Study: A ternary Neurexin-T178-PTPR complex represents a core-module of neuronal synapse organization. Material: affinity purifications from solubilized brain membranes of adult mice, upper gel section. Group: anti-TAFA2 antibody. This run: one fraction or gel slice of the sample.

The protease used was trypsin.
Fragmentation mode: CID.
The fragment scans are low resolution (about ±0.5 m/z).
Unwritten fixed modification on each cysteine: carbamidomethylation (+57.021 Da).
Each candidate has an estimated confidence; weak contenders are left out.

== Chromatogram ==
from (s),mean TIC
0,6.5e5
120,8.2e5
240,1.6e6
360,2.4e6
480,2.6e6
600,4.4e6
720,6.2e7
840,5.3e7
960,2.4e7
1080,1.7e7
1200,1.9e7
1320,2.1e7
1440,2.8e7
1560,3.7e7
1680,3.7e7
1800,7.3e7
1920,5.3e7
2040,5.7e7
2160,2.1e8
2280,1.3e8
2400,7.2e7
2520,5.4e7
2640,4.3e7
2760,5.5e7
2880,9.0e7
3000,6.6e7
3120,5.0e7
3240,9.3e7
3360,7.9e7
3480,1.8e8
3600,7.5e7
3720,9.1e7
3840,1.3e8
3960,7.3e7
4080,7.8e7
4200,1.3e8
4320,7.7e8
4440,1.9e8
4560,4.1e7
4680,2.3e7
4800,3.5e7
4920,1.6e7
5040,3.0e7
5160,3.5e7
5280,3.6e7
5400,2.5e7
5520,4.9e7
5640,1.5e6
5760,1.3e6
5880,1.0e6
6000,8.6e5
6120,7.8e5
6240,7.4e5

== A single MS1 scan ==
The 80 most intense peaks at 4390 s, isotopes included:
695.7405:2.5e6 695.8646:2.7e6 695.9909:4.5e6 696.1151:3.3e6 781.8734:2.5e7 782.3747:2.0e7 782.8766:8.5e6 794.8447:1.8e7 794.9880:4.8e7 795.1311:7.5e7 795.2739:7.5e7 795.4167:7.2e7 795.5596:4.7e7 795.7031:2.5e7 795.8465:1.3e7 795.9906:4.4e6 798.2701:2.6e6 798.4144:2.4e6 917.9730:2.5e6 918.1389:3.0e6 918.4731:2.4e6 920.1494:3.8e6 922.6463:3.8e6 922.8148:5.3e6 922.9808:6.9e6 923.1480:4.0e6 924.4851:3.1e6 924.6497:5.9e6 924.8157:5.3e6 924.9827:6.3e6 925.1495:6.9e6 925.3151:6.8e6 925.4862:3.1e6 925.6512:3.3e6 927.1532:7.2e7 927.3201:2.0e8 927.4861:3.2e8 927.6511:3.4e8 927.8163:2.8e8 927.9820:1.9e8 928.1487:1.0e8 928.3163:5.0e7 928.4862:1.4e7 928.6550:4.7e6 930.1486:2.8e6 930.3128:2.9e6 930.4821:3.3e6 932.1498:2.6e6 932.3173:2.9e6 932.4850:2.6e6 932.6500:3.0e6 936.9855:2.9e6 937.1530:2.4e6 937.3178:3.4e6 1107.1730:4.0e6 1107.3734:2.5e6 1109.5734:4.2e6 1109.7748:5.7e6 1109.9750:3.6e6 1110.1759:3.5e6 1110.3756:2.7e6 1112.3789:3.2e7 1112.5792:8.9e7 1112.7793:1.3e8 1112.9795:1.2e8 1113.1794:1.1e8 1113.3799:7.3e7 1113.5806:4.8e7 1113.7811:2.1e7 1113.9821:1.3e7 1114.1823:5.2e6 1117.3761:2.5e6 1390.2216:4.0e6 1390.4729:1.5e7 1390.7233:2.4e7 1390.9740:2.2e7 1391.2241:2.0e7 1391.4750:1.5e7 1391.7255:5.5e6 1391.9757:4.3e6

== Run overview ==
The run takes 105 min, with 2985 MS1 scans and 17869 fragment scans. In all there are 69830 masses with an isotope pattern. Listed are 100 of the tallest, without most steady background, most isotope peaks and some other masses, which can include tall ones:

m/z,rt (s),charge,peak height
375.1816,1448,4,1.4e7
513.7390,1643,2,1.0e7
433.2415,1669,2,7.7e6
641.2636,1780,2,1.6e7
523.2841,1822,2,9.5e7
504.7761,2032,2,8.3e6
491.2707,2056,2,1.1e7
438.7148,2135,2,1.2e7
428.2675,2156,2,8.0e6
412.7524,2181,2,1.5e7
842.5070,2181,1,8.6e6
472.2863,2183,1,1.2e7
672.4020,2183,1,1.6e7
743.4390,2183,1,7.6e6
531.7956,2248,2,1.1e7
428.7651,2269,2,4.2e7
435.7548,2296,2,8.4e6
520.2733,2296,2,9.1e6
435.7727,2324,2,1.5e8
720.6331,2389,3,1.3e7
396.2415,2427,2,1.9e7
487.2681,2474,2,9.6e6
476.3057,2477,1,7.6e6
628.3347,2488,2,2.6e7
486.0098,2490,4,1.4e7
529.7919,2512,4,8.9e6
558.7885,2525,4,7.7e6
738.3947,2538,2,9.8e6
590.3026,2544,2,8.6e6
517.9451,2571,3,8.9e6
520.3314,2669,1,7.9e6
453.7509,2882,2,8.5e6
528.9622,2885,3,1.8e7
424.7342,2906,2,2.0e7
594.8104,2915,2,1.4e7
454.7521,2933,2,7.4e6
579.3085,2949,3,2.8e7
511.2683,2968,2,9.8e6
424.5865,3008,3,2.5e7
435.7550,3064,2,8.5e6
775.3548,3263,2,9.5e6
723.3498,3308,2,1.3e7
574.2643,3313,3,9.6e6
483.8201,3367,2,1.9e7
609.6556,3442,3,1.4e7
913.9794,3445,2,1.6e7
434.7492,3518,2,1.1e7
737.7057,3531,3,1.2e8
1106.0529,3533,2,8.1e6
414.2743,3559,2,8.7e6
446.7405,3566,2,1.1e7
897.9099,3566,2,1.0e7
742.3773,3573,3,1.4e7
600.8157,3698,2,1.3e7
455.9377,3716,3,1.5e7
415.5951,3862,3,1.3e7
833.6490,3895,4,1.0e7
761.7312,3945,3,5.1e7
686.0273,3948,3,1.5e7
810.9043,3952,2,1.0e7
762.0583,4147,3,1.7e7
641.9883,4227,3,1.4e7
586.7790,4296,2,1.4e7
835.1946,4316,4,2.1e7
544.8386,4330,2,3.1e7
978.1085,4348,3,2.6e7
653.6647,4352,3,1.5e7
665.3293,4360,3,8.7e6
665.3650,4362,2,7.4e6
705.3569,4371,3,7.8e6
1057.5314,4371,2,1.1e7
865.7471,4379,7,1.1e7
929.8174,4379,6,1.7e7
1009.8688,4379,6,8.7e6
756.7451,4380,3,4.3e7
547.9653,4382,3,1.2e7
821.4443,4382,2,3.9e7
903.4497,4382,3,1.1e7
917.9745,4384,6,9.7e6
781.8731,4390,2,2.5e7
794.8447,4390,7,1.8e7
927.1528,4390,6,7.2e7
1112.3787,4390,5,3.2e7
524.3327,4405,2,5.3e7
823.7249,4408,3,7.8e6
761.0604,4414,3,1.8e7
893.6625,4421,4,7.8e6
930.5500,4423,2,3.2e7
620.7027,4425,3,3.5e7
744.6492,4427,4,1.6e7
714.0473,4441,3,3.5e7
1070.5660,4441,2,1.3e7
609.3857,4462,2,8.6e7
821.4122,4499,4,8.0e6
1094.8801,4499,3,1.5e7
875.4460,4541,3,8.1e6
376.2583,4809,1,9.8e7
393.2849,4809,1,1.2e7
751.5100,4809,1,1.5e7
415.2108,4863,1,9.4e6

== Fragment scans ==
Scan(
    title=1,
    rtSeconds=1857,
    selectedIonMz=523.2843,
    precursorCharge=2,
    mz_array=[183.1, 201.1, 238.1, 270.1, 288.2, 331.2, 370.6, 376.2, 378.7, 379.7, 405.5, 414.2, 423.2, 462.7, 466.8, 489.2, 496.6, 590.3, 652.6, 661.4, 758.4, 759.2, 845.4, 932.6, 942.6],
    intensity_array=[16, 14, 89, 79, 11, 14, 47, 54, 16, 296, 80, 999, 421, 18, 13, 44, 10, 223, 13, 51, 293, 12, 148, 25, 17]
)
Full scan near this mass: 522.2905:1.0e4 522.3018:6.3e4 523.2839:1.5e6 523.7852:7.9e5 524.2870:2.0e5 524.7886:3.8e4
Top hit: LSSPATLNSR, very strong, 99%
Ions assigned: b(2)-H2O+ (183.1); b(2)+ (201.1); b(3)-H2O+ (270.1); y(7)-H2O++ (370.6); y(3)+ (376.2); y(7)++ (379.7); y(8)-H2O++ (414.2); y(8)++ (423.2); y(4)+ (489.2); y(5)+ (590.3); y(6)+ (661.4); y(7)+ (758.4); y(8)+ (845.4); y(9)+ (932.6)

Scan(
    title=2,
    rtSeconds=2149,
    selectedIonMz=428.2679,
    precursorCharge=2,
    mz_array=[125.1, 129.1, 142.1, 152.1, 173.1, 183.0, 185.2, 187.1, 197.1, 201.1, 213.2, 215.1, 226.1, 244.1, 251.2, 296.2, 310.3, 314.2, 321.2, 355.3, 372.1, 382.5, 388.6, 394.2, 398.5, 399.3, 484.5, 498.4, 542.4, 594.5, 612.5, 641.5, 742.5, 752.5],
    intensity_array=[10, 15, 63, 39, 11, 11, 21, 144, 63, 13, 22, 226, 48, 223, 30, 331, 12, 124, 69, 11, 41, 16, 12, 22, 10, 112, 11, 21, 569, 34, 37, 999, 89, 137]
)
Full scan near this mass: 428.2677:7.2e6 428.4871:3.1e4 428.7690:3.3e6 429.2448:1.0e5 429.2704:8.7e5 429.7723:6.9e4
Top hit: LTVLGQPK, very strong, 99%
Ions assigned: y(1)-H2O+ (129.1); a(2)+ (187.1); b(2)-H2O+ (197.1); b(2)+ (215.1); y(2)-H2O+ (226.1); y(2)+ (244.1); b(3)-H2O+ (296.2); b(3)+ (314.2); y(6)++ (321.2); a(4)+ (399.3); y(5)+ (542.4); b(6)-H2O+ (594.5); b(6)+ (612.5); y(6)+ (641.5); y(7)+ (742.5)

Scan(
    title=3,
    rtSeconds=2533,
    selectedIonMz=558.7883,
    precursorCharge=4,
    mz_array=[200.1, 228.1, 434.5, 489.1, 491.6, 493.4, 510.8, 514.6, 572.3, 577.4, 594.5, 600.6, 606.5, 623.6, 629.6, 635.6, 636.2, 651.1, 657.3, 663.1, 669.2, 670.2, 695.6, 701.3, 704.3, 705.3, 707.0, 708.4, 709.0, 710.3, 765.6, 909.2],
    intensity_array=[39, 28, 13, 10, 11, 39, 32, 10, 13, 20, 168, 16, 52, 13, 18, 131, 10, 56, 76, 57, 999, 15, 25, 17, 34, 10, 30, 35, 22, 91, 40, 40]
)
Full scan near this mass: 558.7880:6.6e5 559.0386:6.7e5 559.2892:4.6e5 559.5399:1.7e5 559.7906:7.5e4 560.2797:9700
Top hit: NLTSSSLNDISDKPEKDQLK, very strong, 99%
Ions assigned: a(2)+ (200.1); b(2)+ (228.1); y(8)++ (493.4); y(13)+++ (510.8); y(10)++ (594.5); y(16)+++ (606.5); y(17)+++ (635.6); y(11)++ (651.1); y(18)+++ (669.2); y(19)+++ (707.0); y(12)++ (708.4); y(13)++ (765.6); y(16)++ (909.2)

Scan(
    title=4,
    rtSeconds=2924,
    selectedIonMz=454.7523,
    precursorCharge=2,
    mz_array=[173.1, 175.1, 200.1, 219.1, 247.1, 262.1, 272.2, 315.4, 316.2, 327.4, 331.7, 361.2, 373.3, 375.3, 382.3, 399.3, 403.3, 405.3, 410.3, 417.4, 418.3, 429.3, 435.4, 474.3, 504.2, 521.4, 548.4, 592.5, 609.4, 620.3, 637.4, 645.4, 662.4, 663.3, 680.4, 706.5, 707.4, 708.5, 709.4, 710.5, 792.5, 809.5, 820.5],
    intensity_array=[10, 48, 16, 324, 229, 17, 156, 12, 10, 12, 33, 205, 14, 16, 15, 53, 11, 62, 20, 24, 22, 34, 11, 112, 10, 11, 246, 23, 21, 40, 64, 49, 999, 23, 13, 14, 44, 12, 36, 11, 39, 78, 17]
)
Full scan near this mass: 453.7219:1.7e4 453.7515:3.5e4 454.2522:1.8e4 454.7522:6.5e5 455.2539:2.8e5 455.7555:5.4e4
Top hit: VFNLYPR, very strong, 99%
Ions assigned: y(1)+ (175.1); a(2)+ (219.1); b(2)+ (247.1); y(2)+ (272.2); y(5)++ (331.7); b(3)+ (361.2); y(6)++ (405.3); b(4)+ (474.3); y(4)+ (548.4); a(5)+ (609.4); b(5)-NH3+ (620.3); b(5)+ (637.4); y(5)-NH3+ (645.4); y(5)+ (662.4); y(5)+ iso1 (663.3); y(6)-NH3+ (792.5); y(6)+ (809.5)

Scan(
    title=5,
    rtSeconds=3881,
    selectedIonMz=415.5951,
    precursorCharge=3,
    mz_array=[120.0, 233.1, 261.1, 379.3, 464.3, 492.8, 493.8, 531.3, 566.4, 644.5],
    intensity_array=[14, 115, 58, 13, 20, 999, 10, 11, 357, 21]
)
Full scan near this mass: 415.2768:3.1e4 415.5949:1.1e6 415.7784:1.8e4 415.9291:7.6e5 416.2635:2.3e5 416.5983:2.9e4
Top hit: IFGGLILDIKR, weak, 50%; else LFGGLILDIKR, weak, 50%
Mass alone cannot separate the I and L versions.
Ions assigned for the first candidate: imm F (120.0); a(2)+ (233.1); b(2)+ (261.1); y(8)++ (464.3); y(9)++ (492.8); y(4)+ (531.3); y(10)++ (566.4); y(5)+ (644.5)

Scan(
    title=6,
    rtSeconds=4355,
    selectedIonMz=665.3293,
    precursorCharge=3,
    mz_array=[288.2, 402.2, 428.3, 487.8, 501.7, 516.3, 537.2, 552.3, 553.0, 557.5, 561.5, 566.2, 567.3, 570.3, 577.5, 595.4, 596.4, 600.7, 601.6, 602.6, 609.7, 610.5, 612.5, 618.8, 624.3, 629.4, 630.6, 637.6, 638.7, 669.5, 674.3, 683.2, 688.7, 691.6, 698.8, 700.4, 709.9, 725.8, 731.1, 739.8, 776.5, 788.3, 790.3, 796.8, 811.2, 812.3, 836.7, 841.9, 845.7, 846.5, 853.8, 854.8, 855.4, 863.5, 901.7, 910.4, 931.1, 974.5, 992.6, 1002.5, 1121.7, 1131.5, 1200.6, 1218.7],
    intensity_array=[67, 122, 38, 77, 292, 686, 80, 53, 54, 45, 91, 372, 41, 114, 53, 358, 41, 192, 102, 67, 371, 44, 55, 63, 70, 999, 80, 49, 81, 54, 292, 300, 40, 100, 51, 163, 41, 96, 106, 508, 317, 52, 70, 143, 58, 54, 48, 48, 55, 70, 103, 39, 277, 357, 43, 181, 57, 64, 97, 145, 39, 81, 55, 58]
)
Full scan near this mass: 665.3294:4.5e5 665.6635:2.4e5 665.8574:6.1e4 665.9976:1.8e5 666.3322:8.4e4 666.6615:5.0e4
Top hit: THNLEPYFESFINNLR, very strong, 99%
Ions assigned: y(2)+ (288.2); y(3)+ (402.2); b(7)++ (428.3); y(8)-H2O++ (487.8); b(8)++ (501.7); y(4)+ (516.3); y(9)-H2O++ (561.5); b(9)++ (566.2); y(9)++ (570.3); b(5)+ (595.4); b(5)+ iso1 (596.4); b(10)++ (609.7); y(5)+ (629.4); y(5)+ iso1 (630.6); b(6)-H2O+ or b(11)-H2O++ (674.3); b(11)++ (683.2); y(11)-H2O++ (691.6); y(11)++ (700.4); b(12)-H2O++ (731.1); b(12)++ (739.8); y(6)+ (776.5); b(13)++ (796.8); y(7)-NH3+ (846.5); b(14)++ (853.8); b(7)+ (855.4); y(7)+ (863.5); b(15)++ (910.4); y(8)+ (992.6); b(8)+ (1002.5); b(9)+ (1131.5); b(10)-H2O+ (1200.6); b(10)+ (1218.7)

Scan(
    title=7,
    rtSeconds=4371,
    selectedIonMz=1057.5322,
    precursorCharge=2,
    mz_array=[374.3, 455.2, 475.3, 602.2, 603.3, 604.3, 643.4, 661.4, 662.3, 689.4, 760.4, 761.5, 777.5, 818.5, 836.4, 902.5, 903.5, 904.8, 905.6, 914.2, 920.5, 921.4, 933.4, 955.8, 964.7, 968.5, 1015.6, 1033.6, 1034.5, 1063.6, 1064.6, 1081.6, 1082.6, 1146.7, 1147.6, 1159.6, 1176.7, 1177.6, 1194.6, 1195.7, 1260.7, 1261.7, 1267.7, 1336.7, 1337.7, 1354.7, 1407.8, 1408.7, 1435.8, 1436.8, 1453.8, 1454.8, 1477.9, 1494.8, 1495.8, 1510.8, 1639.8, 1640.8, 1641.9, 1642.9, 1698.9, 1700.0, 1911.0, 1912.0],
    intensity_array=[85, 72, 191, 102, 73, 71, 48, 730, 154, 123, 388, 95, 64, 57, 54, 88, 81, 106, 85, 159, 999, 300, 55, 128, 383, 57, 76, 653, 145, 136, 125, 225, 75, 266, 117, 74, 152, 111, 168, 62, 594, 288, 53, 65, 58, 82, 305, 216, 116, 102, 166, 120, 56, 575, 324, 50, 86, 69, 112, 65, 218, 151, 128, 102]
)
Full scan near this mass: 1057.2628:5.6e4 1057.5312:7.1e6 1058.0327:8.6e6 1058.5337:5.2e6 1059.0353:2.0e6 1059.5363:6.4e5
Top hit: SVTQGFSFNILCVGETGIGK, very strong, 99%
Ions assigned: y(4)+ (374.3); b(5)-H2O+ (455.2); y(5)+ (475.3); b(6)-H2O+ (602.2); y(6)+ (604.3); y(7)-H2O+ (643.4); y(7)+ (661.4); y(7)+ iso1 (662.3); b(7)-H2O+ (689.4); y(8)+ (760.4); y(8)+ iso1 (761.5); b(8)-H2O+ (836.4); y(9)-H2O+ (902.5); y(17)++ (914.2); y(9)+ (920.5); y(9)+ iso1 (921.4); y(18)++ (964.7); b(9)+ (968.5); y(10)-H2O+ (1015.6); y(10)+ (1033.6); y(10)+ iso1 (1034.5); b(10)-H2O+ (1063.6); b(10)+ (1081.6); b(10)+ iso1 (1082.6); y(11)+ (1146.7); y(11)+ iso1 (1147.6); b(11)-H2O+ (1176.7); b(11)+ (1194.6); b(11)+ iso1 (1195.7); y(12)+ (1260.7); y(12)+ iso1 (1261.7); b(12)-H2O+ (1336.7); b(12)+ (1354.7); y(13)+ (1407.8); y(13)+ iso1 (1408.7); b(13)-H2O+ (1435.8); b(13)+ (1453.8); b(13)+ iso1 (1454.8); y(14)-NH3+ (1477.9); y(14)+ (1494.8); y(14)+ iso1 (1495.8); b(14)+ (1510.8); b(15)+ (1639.8); b(15)+ iso1 (1640.8); y(15)+ (1641.9); y(15)+ iso1 (1642.9); y(16)+ (1698.9); y(16)+ iso1 (1700.0); b(18)+ (1911.0); b(18)+ iso1 (1912.0)

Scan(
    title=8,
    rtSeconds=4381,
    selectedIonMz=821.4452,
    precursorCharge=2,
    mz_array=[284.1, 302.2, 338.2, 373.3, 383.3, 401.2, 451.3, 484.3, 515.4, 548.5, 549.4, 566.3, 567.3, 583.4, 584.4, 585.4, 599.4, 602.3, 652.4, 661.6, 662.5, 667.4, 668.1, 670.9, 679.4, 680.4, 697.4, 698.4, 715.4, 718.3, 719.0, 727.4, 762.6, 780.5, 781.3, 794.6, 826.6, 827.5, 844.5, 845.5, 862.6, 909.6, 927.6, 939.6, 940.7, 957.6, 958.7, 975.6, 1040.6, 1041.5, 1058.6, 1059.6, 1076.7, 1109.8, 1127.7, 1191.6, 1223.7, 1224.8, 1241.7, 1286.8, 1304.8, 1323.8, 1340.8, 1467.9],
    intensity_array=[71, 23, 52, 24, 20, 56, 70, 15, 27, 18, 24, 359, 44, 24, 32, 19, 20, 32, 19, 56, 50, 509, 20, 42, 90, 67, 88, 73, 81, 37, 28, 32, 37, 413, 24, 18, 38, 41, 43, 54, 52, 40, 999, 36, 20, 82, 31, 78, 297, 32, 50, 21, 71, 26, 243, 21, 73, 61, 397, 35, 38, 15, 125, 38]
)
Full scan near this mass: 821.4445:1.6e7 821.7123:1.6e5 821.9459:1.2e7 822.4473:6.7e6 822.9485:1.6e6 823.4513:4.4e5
Top hit: STLVNSLFLTDLYR, very strong, 99%
Ions assigned: b(3)-H2O+ (284.1); b(3)+ (302.2); y(2)+ (338.2); a(4)+ (373.3); b(4)-H2O+ (383.3); b(4)+ (401.2); y(3)+ (451.3); b(5)+ (515.4); y(4)-NH3+ (549.4); y(4)+ (566.3); y(4)+ iso1 (567.3); b(6)-H2O+ (584.4); b(6)+ (602.3); y(5)+ (667.4); b(7)-H2O+ (697.4); b(7)+ (715.4); y(12)++ (727.4); y(6)+ (780.5); b(8)-H2O+ (844.5); b(8)-NH3+ (845.5); b(8)+ (862.6); y(7)-H2O+ (909.6); y(7)+ (927.6); b(9)-H2O+ (957.6); b(9)+ (975.6); y(8)+ (1040.6); y(8)+ iso1 (1041.5); b(10)-H2O+ (1058.6); b(10)+ (1076.7); y(9)+ (1127.7); b(11)+ (1191.6); y(10)-H2O+ (1223.7); y(10)-H2O+ iso1 (1224.8); y(10)+ (1241.7); b(12)-H2O+ (1286.8); b(12)+ (1304.8); y(11)-NH3+ (1323.8); y(11)+ (1340.8); b(13)+ (1467.9)

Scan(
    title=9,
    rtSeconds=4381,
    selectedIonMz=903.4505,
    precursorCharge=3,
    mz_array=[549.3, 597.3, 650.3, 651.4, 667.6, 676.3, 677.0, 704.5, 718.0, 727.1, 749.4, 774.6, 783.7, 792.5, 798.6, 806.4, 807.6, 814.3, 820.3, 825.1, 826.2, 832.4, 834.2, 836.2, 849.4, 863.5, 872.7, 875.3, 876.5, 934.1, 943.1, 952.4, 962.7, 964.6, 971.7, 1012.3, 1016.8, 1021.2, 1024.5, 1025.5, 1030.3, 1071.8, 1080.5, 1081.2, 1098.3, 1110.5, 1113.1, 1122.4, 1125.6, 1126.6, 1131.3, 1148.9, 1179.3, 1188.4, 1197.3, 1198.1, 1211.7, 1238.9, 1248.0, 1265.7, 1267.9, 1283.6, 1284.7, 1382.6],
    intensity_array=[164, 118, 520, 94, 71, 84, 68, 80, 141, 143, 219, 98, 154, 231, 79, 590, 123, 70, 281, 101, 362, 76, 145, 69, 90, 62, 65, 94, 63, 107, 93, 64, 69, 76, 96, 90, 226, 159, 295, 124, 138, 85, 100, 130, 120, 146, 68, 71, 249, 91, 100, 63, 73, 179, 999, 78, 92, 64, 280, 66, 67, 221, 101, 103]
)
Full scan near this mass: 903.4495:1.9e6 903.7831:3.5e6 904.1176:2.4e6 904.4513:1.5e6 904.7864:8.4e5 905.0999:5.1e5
Top hit: LTTPTYGDLNHLVSATMSGVTTCLR, very strong, 99%
Ions assigned: y(4)+ (549.3); y(5)+ (650.3); y(5)+ iso1 (651.4); b(13)-H2O++ (704.5); y(6)+ (749.4); b(15)++ (792.5); y(7)+ (806.4); y(7)+ iso1 (807.6); y(23)-H2O+++ (826.2); b(16)-H2O++ (834.2); b(8)+ (849.4); b(18)-H2O++ (943.1); b(19)-H2O++ (971.7); y(19)++ (1016.8); b(20)-H2O++ (1021.2); y(9)+ (1024.5); y(9)+ iso1 (1025.5); b(20)++ (1030.3); b(21)-H2O++ (1071.8); b(21)++ (1080.5); y(20)++ (1098.3); y(10)+ (1125.6); y(10)+ iso1 (1126.6); b(22)++ (1131.3); y(22)++ (1197.3); y(23)++ (1248.0); b(24)++ (1267.9); y(12)+ (1283.6); y(12)+ iso1 (1284.7); y(13)+ (1382.6)

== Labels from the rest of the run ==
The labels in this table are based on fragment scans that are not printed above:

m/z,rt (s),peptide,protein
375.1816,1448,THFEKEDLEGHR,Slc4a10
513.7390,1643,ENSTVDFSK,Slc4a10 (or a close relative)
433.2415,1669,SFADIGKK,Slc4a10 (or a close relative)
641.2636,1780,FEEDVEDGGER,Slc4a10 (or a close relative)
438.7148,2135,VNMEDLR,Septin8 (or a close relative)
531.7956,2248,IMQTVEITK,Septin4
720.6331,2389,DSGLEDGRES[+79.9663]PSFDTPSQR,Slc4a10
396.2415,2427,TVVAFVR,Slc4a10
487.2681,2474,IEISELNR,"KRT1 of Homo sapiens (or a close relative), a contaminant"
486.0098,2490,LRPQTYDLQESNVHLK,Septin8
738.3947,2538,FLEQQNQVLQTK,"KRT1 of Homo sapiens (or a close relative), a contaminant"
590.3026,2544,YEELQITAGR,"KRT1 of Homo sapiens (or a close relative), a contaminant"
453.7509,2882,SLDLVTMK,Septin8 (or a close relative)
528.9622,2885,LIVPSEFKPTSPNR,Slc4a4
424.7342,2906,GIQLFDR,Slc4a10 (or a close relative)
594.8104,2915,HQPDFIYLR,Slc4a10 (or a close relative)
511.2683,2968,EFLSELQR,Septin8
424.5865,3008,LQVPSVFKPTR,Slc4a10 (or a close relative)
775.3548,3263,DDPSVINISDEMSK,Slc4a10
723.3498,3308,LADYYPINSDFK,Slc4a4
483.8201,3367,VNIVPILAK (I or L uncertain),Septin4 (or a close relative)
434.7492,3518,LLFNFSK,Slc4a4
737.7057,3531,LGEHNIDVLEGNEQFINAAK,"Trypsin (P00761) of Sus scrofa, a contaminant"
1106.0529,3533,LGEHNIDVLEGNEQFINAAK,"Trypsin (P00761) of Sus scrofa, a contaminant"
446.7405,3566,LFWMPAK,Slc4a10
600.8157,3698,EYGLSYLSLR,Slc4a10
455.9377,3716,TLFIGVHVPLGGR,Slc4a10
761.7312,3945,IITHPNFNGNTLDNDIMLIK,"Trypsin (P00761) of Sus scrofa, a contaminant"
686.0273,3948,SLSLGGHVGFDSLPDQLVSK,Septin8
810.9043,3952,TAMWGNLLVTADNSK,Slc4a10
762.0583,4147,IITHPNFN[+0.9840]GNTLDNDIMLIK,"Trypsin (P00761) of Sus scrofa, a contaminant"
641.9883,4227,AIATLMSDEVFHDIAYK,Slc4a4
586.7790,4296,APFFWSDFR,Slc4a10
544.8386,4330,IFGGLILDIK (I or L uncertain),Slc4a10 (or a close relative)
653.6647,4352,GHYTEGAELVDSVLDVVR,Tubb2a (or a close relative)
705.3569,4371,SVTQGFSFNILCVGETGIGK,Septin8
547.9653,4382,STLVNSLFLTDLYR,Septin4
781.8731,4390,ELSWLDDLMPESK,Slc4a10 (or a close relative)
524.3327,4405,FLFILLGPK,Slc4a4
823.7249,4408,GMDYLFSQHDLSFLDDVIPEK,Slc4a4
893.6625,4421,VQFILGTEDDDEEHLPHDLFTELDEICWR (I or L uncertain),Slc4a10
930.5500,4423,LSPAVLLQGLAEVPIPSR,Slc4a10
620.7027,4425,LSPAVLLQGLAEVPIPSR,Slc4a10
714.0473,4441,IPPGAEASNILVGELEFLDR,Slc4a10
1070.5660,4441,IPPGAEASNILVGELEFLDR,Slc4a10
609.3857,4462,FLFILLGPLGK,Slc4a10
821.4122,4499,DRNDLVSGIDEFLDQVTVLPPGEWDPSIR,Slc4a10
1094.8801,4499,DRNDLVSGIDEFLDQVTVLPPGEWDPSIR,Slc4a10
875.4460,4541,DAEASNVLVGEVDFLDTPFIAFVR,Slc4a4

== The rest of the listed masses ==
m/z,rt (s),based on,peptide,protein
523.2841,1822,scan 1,LSSPATLNSR,"Trypsin (P00761) of Sus scrofa, a contaminant"
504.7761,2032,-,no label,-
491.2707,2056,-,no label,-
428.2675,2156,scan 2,LTVLGQPK,Anti-human Langerin 2G3 lambda chain (G0YP42)
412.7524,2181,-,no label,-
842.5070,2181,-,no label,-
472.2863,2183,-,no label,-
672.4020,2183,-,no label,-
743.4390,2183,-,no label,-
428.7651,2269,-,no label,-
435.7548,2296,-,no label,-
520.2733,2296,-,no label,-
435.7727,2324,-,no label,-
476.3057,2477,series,"probably a PEG-type polymer or detergent, in a series 44.026 Da apart in neutral mass",-
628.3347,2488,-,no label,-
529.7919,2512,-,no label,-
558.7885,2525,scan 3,NLTSSSLNDISDKPEKDQLK,Slc4a4
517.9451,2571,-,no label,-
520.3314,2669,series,"probably a PEG-type polymer or detergent, in a series 44.026 Da apart in neutral mass",-
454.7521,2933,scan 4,VFNLYPR,Dpysl2
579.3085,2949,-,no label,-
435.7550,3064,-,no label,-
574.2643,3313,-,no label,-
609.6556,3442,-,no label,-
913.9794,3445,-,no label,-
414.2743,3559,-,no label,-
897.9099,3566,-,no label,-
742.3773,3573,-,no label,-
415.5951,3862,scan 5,IFGGLILDIKR (I or L uncertain),Slc4a10 (or a close relative)
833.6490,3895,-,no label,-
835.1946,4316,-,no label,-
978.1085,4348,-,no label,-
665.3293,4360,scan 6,THNLEPYFESFINNLR,"KRT1 of Homo sapiens (or a close relative), a contaminant"
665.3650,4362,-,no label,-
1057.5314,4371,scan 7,SVTQGFSFNILCVGETGIGK,Septin8
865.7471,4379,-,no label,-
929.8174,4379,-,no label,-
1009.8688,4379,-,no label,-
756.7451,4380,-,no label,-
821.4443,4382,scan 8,STLVNSLFLTDLYR,Septin4
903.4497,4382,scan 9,LTTPTYGDLNHLVSATMSGVTTCLR,Tubb2a (or a close relative)
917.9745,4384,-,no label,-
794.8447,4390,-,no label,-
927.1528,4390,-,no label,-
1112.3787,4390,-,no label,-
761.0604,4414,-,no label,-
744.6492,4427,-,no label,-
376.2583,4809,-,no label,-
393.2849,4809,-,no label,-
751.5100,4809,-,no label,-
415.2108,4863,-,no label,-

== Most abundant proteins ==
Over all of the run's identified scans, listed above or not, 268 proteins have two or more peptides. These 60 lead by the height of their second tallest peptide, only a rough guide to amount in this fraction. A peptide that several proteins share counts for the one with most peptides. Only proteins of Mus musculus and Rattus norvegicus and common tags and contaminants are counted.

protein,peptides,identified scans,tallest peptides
"Trypsin (P00761, Sus scrofa), a common contaminant",16,249,2.0e8 1.2e8 9.5e7
"Sodium-driven chloride bicarbonate exchanger (Slc4a10, Q5DTL9)",121,570,9.9e7 8.6e7 3.5e7
"Septin-4 (Septin4, P28661)",49,160,3.9e7 1.9e7 1.1e7
"Electrogenic sodium bicarbonate cotransporter 1 (Slc4a4, O88343)",64,211,5.3e7 1.8e7 1.4e7
"Septin-8 (Septin8, Q8CHH9)",48,178,2.4e7 1.5e7 1.4e7
"Dihydropyrimidinase-related protein 2 (Dpysl2, O08553)",38,118,1.1e7 1.1e7 8.0e6
"Tubulin beta-2A chain (Tubb2a, Q7TMM9)",32,109,1.5e7 1.1e7 7.3e6
"Keratin, type II cytoskeletal 1 (KRT1, P04264, Homo sapiens), a common contaminant",52,137,3.3e7 9.8e6 9.6e6
"Tubulin alpha-1B chain (Tuba1b, P05213) (or a close relative)",28,76,6.8e6 6.4e6 5.2e6
"ATP synthase F(1) complex subunit alpha, mitochondrial (Atp5f1a, Q03265)",34,65,7.1e6 6.2e6 3.7e6
"Keratin, type I cytoskeletal 10 (KRT10, P13645, Homo sapiens), a common contaminant",37,78,5.7e6 5.6e6 4.9e6
"Synaptotagmin-7 (Syt7, A0A498WGM0)",35,78,4.6e6 4.3e6 3.4e6
"Keratin, type I cytoskeletal 9 (KRT9, P35527, Homo sapiens), a common contaminant",35,89,5.9e6 4.2e6 3.8e6
"Voltage-gated potassium channel KCNC3 (Kcnc3, Q63959)",21,30,5.1e6 3.4e6 2.2e6
"Potassium/sodium hyperpolarization-activated cyclic nucleotide-gated channel 1 (Hcn1, O88704)",45,100,3.6e6 3.3e6 3.1e6
"Anion exchange protein (Slc4a4, E9Q8N8)",3,13,6.1e6 3.2e6 7.3e4
"Flotillin-1 (Flot1, O08917)",31,48,2.5e6 2.3e6 2.0e6
"Solute carrier family 12 member 5 (Slc12a5, Q91V14)",30,40,2.6e6 2.3e6 1.1e6
"Dihydropyrimidinase-related protein 1 (Crmp1, P97427)",28,49,2.6e6 2.2e6 2.0e6
Anti-human Langerin 2G3 lambda chain (G0YP42),2,6,8.0e6 2.0e6
"Keratin, type II cytoskeletal 2 epidermal (KRT2, P35908, Homo sapiens), a common contaminant",28,41,4.0e6 1.7e6 1.1e6
"Ighg protein (Ighg, Q8R3H6)",11,20,1.9e6 1.7e6 1.6e6
"Tubulin alpha-1A chain (Tuba1a, P68369) (or a close relative)",2,6,1.9e6 1.7e6
"Sodium/potassium-transporting ATPase subunit alpha-3 (Atp1a3, Q6PIC6)",46,69,2.5e6 1.6e6 1.4e6
"Electrogenic aspartate/glutamate antiporter SLC25A12, mitochondrial (Slc25a12, Q8BH59)",32,37,1.7e6 1.6e6 1.4e6
"Electroneutral sodium bicarbonate exchanger 1 (Slc4a8, Q8JZR6)",19,27,2.3e6 1.6e6 1.5e6
"Plasma membrane calcium-transporting ATPase 2 (Atp2b2, Q9R0K7)",51,78,1.6e6 1.5e6 1.5e6
Ig-like domain-containing protein (Q9D8L4),21,38,2.1e6 1.5e6 1.3e6
"Tubulin beta-4B chain (Tubb4b, P68372)",8,20,3.9e6 1.5e6 1.2e6
"Dihydrolipoyllysine-residue succinyltransferase component of 2-oxoglutarate dehydrogenase complex, mitochondrial (Dlst, Q9D2G2)",11,16,1.6e6 1.5e6 1.1e6
"BOS complex subunit NOMO1 (Nomo1, Q6GQT9)",45,64,1.7e6 1.4e6 1.4e6
"Neurexin-2 (Nrxn2, E9Q7X7)",32,51,2.1e6 1.4e6 9.1e5
"Excitatory amino acid transporter 2 (Slc1a2, P43006)",14,31,1.8e6 1.4e6 1.1e6
"Septin-6 (Septin6, Q9R1T4)",15,19,1.6e6 1.4e6 4.9e5
"Excitatory amino acid transporter 1 (Slc1a3, P56564)",11,15,2.6e6 1.3e6 5.3e5
"Voltage-gated potassium channel KCNC1 (Kcnc1, P15388)",11,12,1.7e6 1.3e6 4.9e5
"Dihydropyrimidinase-related protein 3 (Dpysl3, Q62188)",19,33,2.4e6 1.2e6 1.1e6
"Vesicle-fusing ATPase (Nsf, P46460)",43,53,1.2e6 1.1e6 9.4e5
"Potassium/sodium hyperpolarization-activated cyclic nucleotide-gated channel 2 (Hcn2, O88703)",19,21,2.1e6 1.1e6 7.7e5
"Tubulin beta-3 chain (Tubb3, Q9ERD7)",11,14,1.3e6 1.1e6 8.2e5
"Ubiquitin-ribosomal protein eS31 fusion protein (Rps27a, P62983) (or a close relative)",4,7,1.2e6 1.1e6 3.7e5
"Tubulin alpha-4A chain (Tuba4a, P68368)",4,6,2.9e6 1.1e6 8.7e5
"Semaphorin-6D (Sema6d, Q76KF0)",31,41,1.2e6 1.0e6 6.1e5
"BOS complex subunit NCLN (Ncln, Q8VCM8)",23,34,1.0e6 1.0e6 1.0e6
"2-oxoglutarate dehydrogenase complex component E1 (Ogdh, Q60597)",44,57,1.2e6 9.7e5 8.1e5
"Plasma membrane calcium-transporting ATPase 1 (Atp2b1, G5E829)",20,28,1.1e6 8.7e5 6.6e5
"ATP-dependent 6-phosphofructokinase, muscle type (Pfkm, P47857)",24,35,1.4e6 8.6e5 7.6e5
"Ig heavy chain V region 1-72 (Ighv1-72, P06328) (or a close relative)",2,3,1.8e6 8.5e5
"A-type voltage-gated potassium channel KCND2 (Kcnd2, Q9Z0V2)",13,18,2.6e6 7.9e5 6.7e5
"Neurexin-3 (Nrxn3, Q6P9K9)",40,55,1.9e6 7.8e5 7.0e5
"Albumin (ALB, P02769, Bos taurus), a common contaminant",11,13,9.9e5 7.4e5 5.7e5
"Tubulin beta-4A chain (Tubb4a, Q9D6F9)",6,8,2.3e6 7.4e5 7.2e5
"Heat shock cognate 71 kDa protein (Hspa8, P63017)",24,34,7.8e5 7.3e5 6.0e5
"AP-2 complex subunit beta (Ap2b1, Q9DBG3)",33,37,1.0e6 6.9e5 6.6e5
"Septin-11 (Septin11, Q8C1B7)",19,25,8.3e5 6.7e5 4.7e5
"AP-2 complex subunit alpha-1 (Ap2a1, P17426)",39,50,7.6e5 6.4e5 6.2e5
"Plasma membrane calcium-transporting ATPase 4 (Atp2b4, Q6Q477)",17,21,1.3e6 6.0e5 3.3e5
"Heat shock 70 kDa protein 12A (Hspa12a, Q8K0U4)",18,19,7.1e5 5.9e5 2.9e5
"Igh protein (Igh, I6L985)",6,7,6.1e5 5.6e5 1.4e5
"BAR/IMD domain-containing adapter protein 2 (Baiap2, Q8BKX1)",25,30,7.4e5 5.4e5 4.3e5